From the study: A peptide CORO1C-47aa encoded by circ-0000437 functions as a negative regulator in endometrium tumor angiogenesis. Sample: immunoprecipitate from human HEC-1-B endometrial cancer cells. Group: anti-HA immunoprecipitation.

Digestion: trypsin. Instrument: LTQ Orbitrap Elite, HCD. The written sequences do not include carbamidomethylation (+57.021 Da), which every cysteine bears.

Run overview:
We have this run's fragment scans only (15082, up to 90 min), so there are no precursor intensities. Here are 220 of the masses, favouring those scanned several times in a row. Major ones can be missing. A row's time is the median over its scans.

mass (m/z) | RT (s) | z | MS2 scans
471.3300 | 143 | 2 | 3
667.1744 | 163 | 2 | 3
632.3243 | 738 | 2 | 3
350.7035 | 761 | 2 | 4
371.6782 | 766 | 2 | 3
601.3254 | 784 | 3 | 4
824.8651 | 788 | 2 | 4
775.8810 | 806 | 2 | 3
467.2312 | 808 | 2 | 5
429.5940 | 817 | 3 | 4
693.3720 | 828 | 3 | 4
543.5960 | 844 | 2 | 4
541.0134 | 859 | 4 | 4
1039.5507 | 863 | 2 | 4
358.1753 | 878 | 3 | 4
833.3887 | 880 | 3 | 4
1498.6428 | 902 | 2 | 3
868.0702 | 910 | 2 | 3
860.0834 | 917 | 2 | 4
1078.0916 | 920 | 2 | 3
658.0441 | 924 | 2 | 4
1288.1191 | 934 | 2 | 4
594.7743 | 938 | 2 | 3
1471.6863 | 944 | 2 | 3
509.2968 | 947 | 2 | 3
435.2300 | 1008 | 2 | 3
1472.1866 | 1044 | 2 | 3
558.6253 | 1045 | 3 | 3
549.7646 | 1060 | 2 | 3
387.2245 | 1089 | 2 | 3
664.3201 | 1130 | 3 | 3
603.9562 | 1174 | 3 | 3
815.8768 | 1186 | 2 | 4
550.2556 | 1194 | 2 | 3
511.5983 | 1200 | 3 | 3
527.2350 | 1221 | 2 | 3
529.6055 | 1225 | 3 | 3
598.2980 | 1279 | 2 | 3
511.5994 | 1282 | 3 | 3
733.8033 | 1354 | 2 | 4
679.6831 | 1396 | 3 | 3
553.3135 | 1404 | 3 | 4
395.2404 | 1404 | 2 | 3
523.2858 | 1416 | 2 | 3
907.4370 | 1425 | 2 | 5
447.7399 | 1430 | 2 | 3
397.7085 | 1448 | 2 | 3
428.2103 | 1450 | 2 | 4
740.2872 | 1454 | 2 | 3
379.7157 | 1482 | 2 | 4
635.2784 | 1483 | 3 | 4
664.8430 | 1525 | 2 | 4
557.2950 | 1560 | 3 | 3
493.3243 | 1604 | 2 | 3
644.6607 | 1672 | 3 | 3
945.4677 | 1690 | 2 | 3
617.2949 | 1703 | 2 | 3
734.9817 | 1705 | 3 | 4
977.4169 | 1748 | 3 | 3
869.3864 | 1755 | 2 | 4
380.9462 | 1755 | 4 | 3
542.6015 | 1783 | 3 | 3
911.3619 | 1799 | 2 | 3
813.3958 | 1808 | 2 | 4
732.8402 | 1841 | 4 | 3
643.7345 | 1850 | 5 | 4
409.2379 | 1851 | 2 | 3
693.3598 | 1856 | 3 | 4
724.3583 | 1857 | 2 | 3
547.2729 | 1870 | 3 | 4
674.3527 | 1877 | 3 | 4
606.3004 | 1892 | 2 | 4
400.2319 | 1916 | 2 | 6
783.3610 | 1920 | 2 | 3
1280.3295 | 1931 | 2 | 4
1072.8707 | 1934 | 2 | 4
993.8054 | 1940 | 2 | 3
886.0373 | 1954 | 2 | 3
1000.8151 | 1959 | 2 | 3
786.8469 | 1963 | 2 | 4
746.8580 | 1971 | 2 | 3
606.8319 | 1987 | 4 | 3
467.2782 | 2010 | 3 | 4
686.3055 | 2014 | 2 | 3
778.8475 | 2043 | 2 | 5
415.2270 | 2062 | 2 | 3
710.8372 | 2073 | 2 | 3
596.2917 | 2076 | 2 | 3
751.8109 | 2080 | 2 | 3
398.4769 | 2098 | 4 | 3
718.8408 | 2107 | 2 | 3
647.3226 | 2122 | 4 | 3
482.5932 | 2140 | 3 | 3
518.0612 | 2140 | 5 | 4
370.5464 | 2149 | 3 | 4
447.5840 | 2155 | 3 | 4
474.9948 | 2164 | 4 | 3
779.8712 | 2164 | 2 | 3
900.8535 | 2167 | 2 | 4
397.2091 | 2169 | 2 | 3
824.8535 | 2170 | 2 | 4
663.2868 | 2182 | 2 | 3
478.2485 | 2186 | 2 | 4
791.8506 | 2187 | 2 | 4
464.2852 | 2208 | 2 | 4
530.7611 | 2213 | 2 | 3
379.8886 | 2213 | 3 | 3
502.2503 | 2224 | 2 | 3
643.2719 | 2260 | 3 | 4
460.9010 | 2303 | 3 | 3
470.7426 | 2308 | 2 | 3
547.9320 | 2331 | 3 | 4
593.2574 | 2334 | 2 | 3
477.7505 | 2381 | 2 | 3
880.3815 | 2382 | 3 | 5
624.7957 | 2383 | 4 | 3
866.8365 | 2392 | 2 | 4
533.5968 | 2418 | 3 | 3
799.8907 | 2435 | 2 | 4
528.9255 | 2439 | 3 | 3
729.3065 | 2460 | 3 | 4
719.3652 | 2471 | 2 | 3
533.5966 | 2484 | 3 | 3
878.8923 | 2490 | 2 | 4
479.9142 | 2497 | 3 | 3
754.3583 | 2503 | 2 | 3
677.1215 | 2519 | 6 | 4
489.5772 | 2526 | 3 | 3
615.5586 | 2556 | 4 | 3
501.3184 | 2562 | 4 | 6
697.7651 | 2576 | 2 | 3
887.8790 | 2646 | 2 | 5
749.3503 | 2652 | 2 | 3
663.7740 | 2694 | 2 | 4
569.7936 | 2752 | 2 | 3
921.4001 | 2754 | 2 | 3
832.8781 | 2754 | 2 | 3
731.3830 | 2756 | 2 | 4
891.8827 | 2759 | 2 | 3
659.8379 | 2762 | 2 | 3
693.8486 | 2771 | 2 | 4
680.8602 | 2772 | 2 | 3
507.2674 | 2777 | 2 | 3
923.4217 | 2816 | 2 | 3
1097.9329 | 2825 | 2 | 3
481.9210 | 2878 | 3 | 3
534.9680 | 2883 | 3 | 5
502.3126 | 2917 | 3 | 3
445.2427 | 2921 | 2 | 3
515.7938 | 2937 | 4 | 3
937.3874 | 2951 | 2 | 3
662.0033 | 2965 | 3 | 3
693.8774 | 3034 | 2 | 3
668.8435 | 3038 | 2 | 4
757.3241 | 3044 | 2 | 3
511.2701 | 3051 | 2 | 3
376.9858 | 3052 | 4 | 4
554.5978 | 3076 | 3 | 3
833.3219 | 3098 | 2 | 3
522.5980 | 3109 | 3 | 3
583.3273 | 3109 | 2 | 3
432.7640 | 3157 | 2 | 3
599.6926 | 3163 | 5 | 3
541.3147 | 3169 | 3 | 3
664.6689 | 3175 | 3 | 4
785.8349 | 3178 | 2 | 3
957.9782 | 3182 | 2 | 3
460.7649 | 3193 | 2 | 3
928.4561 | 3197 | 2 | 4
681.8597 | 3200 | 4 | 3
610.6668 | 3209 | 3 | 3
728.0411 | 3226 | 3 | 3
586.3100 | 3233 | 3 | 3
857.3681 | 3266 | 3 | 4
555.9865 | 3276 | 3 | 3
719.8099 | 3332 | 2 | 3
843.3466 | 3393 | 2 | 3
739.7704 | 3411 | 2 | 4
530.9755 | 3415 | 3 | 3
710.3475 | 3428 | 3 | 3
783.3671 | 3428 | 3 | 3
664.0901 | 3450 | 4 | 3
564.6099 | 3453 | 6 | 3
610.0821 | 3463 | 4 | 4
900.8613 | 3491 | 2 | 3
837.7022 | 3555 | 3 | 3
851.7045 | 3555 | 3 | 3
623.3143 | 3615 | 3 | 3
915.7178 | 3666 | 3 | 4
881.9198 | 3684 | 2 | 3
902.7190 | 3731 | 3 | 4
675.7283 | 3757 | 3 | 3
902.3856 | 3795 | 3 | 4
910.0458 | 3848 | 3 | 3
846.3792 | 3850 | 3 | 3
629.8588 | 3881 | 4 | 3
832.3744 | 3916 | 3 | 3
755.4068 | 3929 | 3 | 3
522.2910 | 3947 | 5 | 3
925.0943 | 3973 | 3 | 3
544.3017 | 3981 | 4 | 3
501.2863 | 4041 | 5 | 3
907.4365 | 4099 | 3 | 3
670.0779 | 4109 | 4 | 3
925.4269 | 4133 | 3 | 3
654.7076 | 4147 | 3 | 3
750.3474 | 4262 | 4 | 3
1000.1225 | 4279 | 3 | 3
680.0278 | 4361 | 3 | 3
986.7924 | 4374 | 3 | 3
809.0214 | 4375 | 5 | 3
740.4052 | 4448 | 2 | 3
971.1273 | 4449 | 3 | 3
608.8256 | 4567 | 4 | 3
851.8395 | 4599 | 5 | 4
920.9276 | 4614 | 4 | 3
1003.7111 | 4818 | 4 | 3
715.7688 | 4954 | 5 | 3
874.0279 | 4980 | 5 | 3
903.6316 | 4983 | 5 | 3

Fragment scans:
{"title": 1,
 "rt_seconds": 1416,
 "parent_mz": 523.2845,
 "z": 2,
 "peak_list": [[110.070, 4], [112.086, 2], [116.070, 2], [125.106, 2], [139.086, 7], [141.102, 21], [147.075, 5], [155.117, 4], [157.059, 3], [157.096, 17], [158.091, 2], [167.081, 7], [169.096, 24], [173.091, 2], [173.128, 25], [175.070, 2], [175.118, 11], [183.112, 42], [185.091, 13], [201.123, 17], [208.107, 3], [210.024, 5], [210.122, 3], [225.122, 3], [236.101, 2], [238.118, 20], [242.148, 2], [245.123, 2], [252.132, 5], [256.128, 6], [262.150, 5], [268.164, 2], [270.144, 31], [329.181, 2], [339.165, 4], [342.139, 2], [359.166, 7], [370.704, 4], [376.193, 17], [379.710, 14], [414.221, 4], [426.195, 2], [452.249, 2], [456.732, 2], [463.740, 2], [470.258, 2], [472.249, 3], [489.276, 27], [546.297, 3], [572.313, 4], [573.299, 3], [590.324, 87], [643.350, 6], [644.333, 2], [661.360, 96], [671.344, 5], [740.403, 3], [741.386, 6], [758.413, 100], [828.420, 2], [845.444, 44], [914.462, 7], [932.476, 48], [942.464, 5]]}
Likeliest peptide: LSSPATLNSR (0.99)
Protein: Trypsin (P00761, Sus scrofa), a common contaminant
Fragment annotation: y7+ (758.413) | y6+ (661.360) | y5+ (590.324) | y9+ (932.476) | y8+ (845.444) | b2-H2O+ (183.112) | b3-H2O+ (270.144) | y4+ (489.276) | a2+ (173.128) | int(PA) (169.096) | int(PA-CO) (141.102) | int(SPA-H2O) (238.118) | int(SP-CO) (157.096) | b2+ (201.123) | y3+ (376.193) | y7++ (379.710) | int(SP) (185.091) | y1+ (175.118) | y3-NH3+ (359.166) | y9-H2O+ (914.462) | int(SP-H2O) (167.081) | y6-H2O+ (643.350) | int(SPA) (256.128) | y7-NH3+ (741.386) | y2+ (262.150) | int(SS-CO) (147.075) | y5-H2O+ (572.313) | y8-H2O++ (414.221) | y7-H2O++ (370.704) | int(SS-H2O) (157.059) | y4-NH3+ (472.249) | y7-H2O+ (740.403) | y5-NH3+ (573.299) | y6-NH3+ (644.333) | int(AT) (173.091) | immonium R-NH3 (112.086) | int(SS) (175.070) | int(TLN) (329.181) | y1-NH3+ (158.091) | y8-NH3+ (828.420) | y2-NH3+ (245.123)

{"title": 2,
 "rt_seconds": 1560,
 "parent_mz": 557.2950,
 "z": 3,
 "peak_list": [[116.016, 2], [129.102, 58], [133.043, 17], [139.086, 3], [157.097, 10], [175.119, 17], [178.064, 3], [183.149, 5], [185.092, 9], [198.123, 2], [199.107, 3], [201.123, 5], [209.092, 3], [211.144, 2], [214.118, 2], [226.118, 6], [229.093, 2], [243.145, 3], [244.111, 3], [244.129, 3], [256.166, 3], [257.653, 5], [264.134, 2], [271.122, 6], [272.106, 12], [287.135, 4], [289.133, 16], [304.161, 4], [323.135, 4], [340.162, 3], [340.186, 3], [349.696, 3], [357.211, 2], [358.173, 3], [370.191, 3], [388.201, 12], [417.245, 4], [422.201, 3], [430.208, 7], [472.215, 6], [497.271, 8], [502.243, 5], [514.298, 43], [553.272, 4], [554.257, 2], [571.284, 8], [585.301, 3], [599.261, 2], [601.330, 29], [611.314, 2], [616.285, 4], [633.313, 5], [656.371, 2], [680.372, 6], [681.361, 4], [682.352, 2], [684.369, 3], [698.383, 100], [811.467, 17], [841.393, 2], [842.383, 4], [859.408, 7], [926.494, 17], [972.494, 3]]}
Likeliest peptide: CKVNNKDLPSPIER (0.99)
Fragment annotation: y6+ (698.383) | y4+ (514.298) | y5+ (601.330) | y7+ (811.467) | a1+ (133.043) | y8+ (926.494) | y1+ (175.119) | b2+ (289.133) | b2-NH3+ (272.106) | b3+ (388.201) | int(PS-CO) (157.097) | int(PS) (185.092) | y4-NH3+ (497.271) | b7++ (430.208) | b7+ (859.408) | y6-H2O+ (680.372) | b2-H2O+ (271.122) | int(NNKD) (472.215) | int(LP-CO) (183.149) | b4+ (502.243) | y4++ (257.653) | y3+ (417.245) | b5+ (616.285) | y6-NH3+ (681.361) | b7-NH3+ (842.383) | y2-NH3+ (287.135) | y2+ (304.161) | y6++ (349.696) | b8+ (972.494) | int(NK) (243.145) | int(KD) (244.129) | int(NKD) (358.173) | b3-H2O+ (370.191) | int(PIE) (340.186) | int(VN) (214.118) | int(NN) (229.093) | b7-H2O+ (841.393) | b5-NH3+ (599.261) | int(LP) (211.144) | int(KDL) (357.211)

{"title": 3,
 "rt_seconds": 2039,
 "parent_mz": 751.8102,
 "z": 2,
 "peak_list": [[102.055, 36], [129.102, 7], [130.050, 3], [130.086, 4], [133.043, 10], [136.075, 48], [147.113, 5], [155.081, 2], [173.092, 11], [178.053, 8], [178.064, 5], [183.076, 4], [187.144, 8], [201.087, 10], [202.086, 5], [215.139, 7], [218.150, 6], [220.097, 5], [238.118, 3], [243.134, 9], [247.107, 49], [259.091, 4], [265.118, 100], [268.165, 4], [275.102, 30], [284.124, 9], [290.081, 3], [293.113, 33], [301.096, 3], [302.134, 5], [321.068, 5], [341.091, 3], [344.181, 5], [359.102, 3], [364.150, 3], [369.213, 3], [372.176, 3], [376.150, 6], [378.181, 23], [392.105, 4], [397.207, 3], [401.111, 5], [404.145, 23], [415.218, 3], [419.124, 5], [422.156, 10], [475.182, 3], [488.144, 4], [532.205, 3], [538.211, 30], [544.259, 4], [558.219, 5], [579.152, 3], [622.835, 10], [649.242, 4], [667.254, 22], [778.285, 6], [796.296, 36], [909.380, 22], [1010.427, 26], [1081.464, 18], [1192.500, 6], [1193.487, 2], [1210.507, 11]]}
Likeliest peptide: EYEATLEECCAK (0.99)
Protein: Albumin (ALB, P02769, Bos taurus), a common contaminant
Fragment annotation: a2+ (265.118) | immonium Y (136.075) | a1+ (102.055) | y6+ (796.296) | b2+ (293.113) | b2-H2O+ (275.102) | y4+ (538.211) | y8+ (1010.427) | y3+ (378.181) | b3-H2O+ (404.145) | y5+ (667.254) | y7+ (909.380) | y9+ (1081.464) | y10+ (1210.507) | int(AT) (173.092) | int(EA) (201.087) | b3+ (422.156) | immonium C(cam) (133.043) | int(EAT-H2O) (284.124) | int(LE) (243.134) | int(TL-CO) (187.144) | int(TL) (215.139) | y1-H2O+ (129.102) | y6-H2O+ (778.285) | y2+ (218.150) | y10-H2O+ (1192.500) | int(EAT) (302.134) | int(CC) (321.068) | int(EEC) (419.124) | int(EEC-H2O) (401.111) | y1+ (147.113) | int(TLE) (344.181) | int(EE) (259.091) | int(CCA) (392.105) | y1-NH3+ (130.086) | int(EA-H2O) (183.076) | y5-H2O+ (649.242) | int(EATL) (415.218) | int(EECC) (579.152) | int(LEE) (372.176) | b4-H2O+ (475.182) | int(EC) (290.081) | int(YEA) (364.150) | int(LEEC) (532.205) | y10-NH3+ (1193.487) | int(AT-H2O) (155.081)

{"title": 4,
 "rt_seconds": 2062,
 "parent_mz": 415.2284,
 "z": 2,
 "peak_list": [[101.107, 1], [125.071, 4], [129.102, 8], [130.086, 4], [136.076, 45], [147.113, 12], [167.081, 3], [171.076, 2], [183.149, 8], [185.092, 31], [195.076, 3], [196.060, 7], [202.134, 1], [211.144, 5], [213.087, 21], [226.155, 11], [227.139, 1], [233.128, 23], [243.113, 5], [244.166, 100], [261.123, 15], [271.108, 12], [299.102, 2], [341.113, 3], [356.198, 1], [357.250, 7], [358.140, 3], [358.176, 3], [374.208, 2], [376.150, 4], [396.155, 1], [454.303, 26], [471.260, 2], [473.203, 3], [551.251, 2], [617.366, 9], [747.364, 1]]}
Likeliest peptide: VEM[Oxidation]PLPK (0.98)
Protein: Nucleoprotein TPR (TPR, P12270)
Fragment annotation: y2+ (244.166) | y4+ (454.303) | y1+ (147.113) | y2-H2O+ (226.155) | y1-H2O+ (129.102) | int(PL-CO) (183.149) | y3+ (357.250) | int(PL) (211.144) | y1-NH3+ (130.086) | b3+ (376.150) | b4+ (473.203) | b3-H2O+ (358.140) | int(M[Oxidation]PL) (358.176) | y2-NH3+ (227.139) | immonium K (101.107)

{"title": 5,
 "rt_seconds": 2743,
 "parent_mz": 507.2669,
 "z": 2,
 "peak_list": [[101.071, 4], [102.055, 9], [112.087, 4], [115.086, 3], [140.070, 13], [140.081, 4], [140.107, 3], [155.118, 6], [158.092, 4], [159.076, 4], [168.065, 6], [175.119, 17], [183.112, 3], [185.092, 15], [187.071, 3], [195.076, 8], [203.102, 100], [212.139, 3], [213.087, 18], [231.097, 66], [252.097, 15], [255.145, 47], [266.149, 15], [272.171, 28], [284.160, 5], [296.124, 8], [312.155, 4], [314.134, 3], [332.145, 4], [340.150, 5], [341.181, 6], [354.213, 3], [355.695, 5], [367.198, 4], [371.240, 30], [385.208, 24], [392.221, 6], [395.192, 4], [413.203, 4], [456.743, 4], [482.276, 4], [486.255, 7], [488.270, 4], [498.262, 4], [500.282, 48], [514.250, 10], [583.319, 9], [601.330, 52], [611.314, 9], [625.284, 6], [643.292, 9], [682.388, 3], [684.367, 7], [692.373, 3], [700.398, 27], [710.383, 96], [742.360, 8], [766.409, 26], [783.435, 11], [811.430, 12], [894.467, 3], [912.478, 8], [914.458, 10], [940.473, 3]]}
Likeliest peptide: TTPVDPIDR (0.98)
Protein: Protein broad-minded (TBC1D32, Q96NH3)
Fragment annotation: b2+ (203.102) | y4+ (500.282) | y1+ (175.119) | b2-H2O+ (185.092) | y7+ (811.430) | b5+ (514.250) | y8+ (912.478) | a5+ (486.255) | int(PVD) (312.155) | immonium R-NH3 (112.087) | precursor-H2O++ (498.262) | int(TPVD) (413.203) | y1-NH3+ (158.092) | y4-H2O+ (482.276) | y8++ (456.743) | y8-H2O+ (894.467)

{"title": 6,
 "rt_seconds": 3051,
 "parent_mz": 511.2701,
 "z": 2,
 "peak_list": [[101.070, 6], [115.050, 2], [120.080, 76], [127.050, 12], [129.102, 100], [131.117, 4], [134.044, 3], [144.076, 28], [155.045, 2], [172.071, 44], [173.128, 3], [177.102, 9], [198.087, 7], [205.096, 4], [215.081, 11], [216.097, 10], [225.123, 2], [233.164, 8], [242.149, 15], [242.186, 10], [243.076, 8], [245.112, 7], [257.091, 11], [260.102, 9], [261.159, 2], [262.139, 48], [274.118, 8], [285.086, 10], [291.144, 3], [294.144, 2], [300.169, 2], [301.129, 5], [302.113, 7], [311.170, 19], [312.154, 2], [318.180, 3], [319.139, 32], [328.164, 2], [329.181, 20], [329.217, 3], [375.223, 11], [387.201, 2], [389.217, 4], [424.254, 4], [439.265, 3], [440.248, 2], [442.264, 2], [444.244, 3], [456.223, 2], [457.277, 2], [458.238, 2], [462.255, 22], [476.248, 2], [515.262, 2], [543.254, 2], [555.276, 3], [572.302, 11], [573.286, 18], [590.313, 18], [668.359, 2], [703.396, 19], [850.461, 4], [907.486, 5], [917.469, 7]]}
Likeliest peptide: NGFIQSLKD (0.99)
Protein: Immunoglobulin G-binding protein A (spa, P38507, Staphylococcus aureus), a common contaminant
Fragment annotation: immonium F (120.080) | y2+ (262.139) | b2+ (172.071) | b3+ (319.139) | a2+ (144.076) | y4+ (462.255) | int(IQS) (329.181) | int(IQS-H2O) (311.170) | y6+ (703.396) | y5-NH3+ (573.286) | y5+ (590.313) | int(IQ) (242.149) | y5-H2O+ (572.302) | y3+ (375.223) | int(QS) (216.097) | int(LK) (242.186) | int(GF-CO) (177.102) | int(FI-CO) (233.164) | b3-NH3+ (302.113) | int(QS-H2O) (198.087) | y2-NH3+ (245.112) | immonium Q (101.070) | b3-H2O+ (301.129) | y8+ (907.486) | int(FIQ) (389.217) | int(GF) (205.096) | y7+ (850.461) | int(SLK) (329.217) | a3+ (291.144) | int(GFI) (318.180) | y4-H2O+ (444.244) | y1+ (134.044) | int(FI) (261.159) | int(QSLK) (457.277) | int(FIQS) (476.248) | b5-NH3+ (543.254) | b2-NH3+ (155.045) | int(IQSL) (442.264)

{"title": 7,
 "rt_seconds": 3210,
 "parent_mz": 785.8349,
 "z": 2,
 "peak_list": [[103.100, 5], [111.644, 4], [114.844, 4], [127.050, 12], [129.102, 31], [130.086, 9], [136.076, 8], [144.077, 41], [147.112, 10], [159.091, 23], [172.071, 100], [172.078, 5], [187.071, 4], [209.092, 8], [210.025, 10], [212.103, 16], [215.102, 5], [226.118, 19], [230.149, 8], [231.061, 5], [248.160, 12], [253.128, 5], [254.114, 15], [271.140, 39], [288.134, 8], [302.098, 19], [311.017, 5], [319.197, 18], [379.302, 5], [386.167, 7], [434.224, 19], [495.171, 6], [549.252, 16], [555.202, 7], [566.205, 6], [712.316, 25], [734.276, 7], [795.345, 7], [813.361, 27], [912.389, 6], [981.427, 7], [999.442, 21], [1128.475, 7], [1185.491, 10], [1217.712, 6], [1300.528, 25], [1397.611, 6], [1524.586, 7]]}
Likeliest peptide: NGVDGEWTYDDATK (0.99)
Protein: Immunoglobulin G-binding protein G (spg, P06654, Streptococcus sp.), a common contaminant
Fragment annotation: b2+ (172.071) | a2+ (144.077) | b3+ (271.140) | y1-H2O+ (129.102) | y7+ (813.361) | y11+ (1300.528) | y6+ (712.316) | immonium W (159.091) | y8+ (999.442) | int(DGE) (302.098) | y4+ (434.224) | y3+ (319.197) | y5+ (549.252) | b3-NH3+ (254.114) | y2+ (248.160) | y1+ (147.112) | y1-NH3+ (130.086) | int(WT) (288.134) | y2-H2O+ (230.149) | immonium Y (136.076) | b4+ (386.167) | y7-H2O+ (795.345) | y8-H2O+ (981.427) | y9+ (1128.475) | b6-NH3+ (555.202) | int(TYDD) (495.171) | int(VD) (215.102) | b3-H2O+ (253.128) | int(DD) (231.061) | int(GE) (187.071)

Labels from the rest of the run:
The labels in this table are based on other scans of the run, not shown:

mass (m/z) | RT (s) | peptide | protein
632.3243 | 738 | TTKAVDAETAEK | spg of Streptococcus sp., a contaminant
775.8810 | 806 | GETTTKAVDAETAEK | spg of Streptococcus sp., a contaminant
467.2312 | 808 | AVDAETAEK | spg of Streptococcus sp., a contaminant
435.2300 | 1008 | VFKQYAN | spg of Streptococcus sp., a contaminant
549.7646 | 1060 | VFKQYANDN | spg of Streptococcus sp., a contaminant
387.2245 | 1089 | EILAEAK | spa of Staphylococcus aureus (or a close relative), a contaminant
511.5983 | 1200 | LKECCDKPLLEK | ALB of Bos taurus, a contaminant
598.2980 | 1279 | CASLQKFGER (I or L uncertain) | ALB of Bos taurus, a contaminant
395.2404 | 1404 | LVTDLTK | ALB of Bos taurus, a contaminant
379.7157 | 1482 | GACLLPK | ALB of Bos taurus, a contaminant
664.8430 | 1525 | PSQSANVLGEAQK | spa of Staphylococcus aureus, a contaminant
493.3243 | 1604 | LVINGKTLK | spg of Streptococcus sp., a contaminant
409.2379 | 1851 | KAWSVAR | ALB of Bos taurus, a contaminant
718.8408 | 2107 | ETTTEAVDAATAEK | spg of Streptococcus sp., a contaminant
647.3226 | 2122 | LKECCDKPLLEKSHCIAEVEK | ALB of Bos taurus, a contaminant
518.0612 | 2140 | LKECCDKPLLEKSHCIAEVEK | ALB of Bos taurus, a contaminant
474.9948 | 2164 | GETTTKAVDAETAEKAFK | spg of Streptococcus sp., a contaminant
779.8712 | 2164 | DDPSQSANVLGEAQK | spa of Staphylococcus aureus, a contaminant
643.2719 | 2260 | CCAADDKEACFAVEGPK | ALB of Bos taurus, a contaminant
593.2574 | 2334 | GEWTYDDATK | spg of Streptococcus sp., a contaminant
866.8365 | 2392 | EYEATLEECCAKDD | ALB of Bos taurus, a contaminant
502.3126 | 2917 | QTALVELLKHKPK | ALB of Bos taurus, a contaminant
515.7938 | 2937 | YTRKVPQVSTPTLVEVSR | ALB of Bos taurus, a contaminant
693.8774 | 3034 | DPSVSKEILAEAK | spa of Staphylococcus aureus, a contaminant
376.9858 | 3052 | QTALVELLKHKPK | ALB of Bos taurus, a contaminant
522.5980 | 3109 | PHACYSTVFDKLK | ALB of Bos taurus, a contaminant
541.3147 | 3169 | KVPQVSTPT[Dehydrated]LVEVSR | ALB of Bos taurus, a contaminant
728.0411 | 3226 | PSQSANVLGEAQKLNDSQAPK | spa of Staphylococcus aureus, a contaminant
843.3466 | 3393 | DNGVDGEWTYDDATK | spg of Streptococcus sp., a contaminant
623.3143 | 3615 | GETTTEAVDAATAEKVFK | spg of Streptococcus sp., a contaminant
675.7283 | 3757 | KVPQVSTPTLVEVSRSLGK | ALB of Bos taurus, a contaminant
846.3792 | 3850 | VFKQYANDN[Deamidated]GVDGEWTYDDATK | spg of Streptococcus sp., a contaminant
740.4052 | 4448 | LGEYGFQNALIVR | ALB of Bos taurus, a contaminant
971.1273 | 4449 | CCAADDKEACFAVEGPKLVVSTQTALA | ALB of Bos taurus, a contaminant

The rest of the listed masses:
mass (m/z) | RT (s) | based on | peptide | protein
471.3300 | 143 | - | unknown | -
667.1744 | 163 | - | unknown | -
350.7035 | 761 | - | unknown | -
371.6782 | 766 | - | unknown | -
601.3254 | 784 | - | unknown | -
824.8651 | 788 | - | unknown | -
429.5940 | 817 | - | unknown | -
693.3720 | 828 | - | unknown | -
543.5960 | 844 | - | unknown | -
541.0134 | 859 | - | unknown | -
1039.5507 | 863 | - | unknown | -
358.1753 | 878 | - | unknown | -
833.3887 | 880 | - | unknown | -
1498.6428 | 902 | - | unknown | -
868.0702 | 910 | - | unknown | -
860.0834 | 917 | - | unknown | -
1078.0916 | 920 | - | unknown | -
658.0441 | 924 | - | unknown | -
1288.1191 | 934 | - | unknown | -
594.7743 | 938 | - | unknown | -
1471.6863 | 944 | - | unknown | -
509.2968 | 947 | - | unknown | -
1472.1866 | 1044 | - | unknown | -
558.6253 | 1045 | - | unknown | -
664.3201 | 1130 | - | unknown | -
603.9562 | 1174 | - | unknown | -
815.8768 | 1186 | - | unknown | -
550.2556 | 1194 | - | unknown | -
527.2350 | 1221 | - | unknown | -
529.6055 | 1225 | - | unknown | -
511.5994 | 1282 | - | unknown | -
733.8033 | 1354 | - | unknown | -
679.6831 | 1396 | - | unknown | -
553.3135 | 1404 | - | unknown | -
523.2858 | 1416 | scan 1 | LSSPATLNSR | Trypsin (P00761) of Sus scrofa, a contaminant
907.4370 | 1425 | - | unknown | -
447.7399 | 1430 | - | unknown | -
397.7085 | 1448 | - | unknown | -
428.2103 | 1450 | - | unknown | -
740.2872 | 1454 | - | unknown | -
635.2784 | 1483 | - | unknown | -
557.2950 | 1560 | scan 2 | CKVNNKDLPSPIER | -
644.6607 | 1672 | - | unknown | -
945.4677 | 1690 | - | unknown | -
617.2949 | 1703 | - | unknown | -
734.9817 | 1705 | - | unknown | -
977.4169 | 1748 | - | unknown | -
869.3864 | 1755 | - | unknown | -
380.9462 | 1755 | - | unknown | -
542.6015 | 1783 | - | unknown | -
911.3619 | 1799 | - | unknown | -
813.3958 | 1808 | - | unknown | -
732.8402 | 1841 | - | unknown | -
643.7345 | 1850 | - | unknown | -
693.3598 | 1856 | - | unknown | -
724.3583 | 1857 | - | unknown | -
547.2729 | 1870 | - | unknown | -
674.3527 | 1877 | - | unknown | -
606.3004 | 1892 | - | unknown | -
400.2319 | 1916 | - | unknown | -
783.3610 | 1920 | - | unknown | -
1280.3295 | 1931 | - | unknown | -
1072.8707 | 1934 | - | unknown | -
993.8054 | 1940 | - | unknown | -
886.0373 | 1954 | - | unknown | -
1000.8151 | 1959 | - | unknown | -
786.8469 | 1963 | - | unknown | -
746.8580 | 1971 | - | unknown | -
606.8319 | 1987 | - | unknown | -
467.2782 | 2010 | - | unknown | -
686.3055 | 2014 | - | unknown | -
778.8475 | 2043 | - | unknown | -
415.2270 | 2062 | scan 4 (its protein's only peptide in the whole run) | VEM[Oxidation]PLPK | TPR (rests on one peptide)
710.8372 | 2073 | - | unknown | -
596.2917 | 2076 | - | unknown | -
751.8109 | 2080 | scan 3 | EYEATLEECCAK | ALB of Bos taurus, a contaminant
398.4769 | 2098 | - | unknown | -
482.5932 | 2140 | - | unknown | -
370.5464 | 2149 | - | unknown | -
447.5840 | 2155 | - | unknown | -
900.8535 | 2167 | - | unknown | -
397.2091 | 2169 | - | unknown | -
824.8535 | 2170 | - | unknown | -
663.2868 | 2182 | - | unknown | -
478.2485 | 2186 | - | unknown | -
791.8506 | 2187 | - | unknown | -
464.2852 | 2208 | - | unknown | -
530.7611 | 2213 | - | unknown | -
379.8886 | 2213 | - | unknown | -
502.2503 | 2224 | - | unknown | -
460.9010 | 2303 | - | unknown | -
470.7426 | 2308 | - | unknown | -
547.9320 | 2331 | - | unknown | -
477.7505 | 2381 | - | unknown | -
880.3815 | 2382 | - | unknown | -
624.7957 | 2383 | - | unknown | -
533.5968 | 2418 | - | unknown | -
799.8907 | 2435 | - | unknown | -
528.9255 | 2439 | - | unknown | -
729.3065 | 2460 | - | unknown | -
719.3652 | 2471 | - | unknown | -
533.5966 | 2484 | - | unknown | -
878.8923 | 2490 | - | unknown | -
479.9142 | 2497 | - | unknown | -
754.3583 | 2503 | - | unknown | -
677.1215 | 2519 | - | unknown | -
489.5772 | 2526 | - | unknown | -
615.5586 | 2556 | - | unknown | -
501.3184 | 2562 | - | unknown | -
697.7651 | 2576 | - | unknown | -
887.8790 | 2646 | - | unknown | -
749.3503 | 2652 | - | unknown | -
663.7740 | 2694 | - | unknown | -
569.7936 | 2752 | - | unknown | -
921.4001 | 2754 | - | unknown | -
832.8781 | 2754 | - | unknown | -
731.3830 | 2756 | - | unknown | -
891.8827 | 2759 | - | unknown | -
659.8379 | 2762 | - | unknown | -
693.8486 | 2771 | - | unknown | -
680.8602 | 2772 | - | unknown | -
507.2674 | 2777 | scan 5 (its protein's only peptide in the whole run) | TTPVDPIDR | TBC1D32 (rests on one peptide)
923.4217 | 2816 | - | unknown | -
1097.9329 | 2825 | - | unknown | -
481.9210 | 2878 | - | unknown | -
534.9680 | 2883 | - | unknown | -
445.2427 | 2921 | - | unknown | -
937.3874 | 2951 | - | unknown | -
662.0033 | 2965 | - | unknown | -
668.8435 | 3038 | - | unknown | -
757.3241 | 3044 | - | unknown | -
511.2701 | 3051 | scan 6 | NGFIQSLKD | spa of Staphylococcus aureus, a contaminant
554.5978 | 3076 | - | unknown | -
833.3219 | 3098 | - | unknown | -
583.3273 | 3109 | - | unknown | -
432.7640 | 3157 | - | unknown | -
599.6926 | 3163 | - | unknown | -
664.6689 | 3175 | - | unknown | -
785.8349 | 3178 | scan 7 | NGVDGEWTYDDATK | spg of Streptococcus sp., a contaminant
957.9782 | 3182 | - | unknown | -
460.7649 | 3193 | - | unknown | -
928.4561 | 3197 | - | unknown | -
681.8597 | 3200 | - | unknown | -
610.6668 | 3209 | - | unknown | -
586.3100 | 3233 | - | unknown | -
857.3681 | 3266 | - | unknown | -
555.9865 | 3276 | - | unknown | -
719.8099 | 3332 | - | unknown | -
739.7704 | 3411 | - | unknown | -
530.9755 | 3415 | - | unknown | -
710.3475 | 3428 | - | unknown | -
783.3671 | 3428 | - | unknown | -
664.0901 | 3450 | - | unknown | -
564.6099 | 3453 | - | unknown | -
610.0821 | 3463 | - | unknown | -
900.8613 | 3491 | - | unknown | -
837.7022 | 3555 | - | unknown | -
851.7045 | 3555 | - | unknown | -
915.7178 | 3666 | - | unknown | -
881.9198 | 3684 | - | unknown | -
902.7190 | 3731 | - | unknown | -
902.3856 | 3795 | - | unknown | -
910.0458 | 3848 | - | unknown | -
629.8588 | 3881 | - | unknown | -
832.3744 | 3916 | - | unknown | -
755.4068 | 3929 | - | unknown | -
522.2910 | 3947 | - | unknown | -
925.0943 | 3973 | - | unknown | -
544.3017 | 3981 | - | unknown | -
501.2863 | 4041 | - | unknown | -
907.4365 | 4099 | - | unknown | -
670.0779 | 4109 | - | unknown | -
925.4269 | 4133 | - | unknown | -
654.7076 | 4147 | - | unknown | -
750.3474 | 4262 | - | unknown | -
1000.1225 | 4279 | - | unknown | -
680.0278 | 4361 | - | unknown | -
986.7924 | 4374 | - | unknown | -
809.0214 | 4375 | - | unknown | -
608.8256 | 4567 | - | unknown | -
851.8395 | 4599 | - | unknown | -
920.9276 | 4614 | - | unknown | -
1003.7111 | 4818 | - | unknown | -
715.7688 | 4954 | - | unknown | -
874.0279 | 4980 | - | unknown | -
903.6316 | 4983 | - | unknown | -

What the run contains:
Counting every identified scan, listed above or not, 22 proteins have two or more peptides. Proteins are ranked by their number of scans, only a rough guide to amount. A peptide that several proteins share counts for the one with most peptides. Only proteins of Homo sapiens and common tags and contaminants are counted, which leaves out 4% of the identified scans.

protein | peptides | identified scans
Albumin (ALB, P02769, Bos taurus), a common contaminant | 179 | 534
Immunoglobulin G-binding protein G (spg, P06654, Streptococcus sp.), a common contaminant | 97 | 400
Immunoglobulin G-binding protein A (spa, P38507, Staphylococcus aureus), a common contaminant | 109 | 279
Trypsin (P00761, Sus scrofa), a common contaminant | 12 | 27
Progranulin (GRN, P28799) | 10 | 16
Stress-70 protein, mitochondrial (HSPA9, P38646) | 5 | 5
Keratin, type II cytoskeletal 1 (KRT1, P04264), a common contaminant | 5 | 5
Histone H1.4 (H1-4, P10412) (or a close relative) | 4 | 5
Transthyretin (TTR, O46375, Bos taurus), a common contaminant | 4 | 5
Keratin, type I cytoskeletal 19 (KRT19, P08727) | 4 | 4
RNA-binding motif protein, X chromosome (RBMX, P38159) (or a close relative) | 4 | 4
Keratin, type II cytoskeletal 5 (KRT5, P13647), a common contaminant | 3 | 4
THO complex subunit 4 (ALYREF, Q86V81) | 3 | 3
TATA-binding protein-associated factor 2N (TAF15, Q92804) | 3 | 3
Keratin, type II cytoskeletal 2 epidermal (KRT2, P35908), a common contaminant | 3 | 3
Annexin A1 (ANXA1, P04083) | 2 | 3
Serpin B3 (SERPINB3, P29508) | 2 | 2
Keratin, type II cytoskeletal 6A (KRT6A, P02538) (or a close relative), a common contaminant | 2 | 2
Transmembrane protein 263 (TMEM263, Q8WUH6) | 2 | 2
Heterogeneous nuclear ribonucleoproteins A2/B1 (HNRNPA2B1, P22626) | 2 | 2
Keratin, type I cytoskeletal 10 (KRT10, P13645), a common contaminant | 2 | 2
Prothymosin alpha (PTMA, P06454) | 2 | 2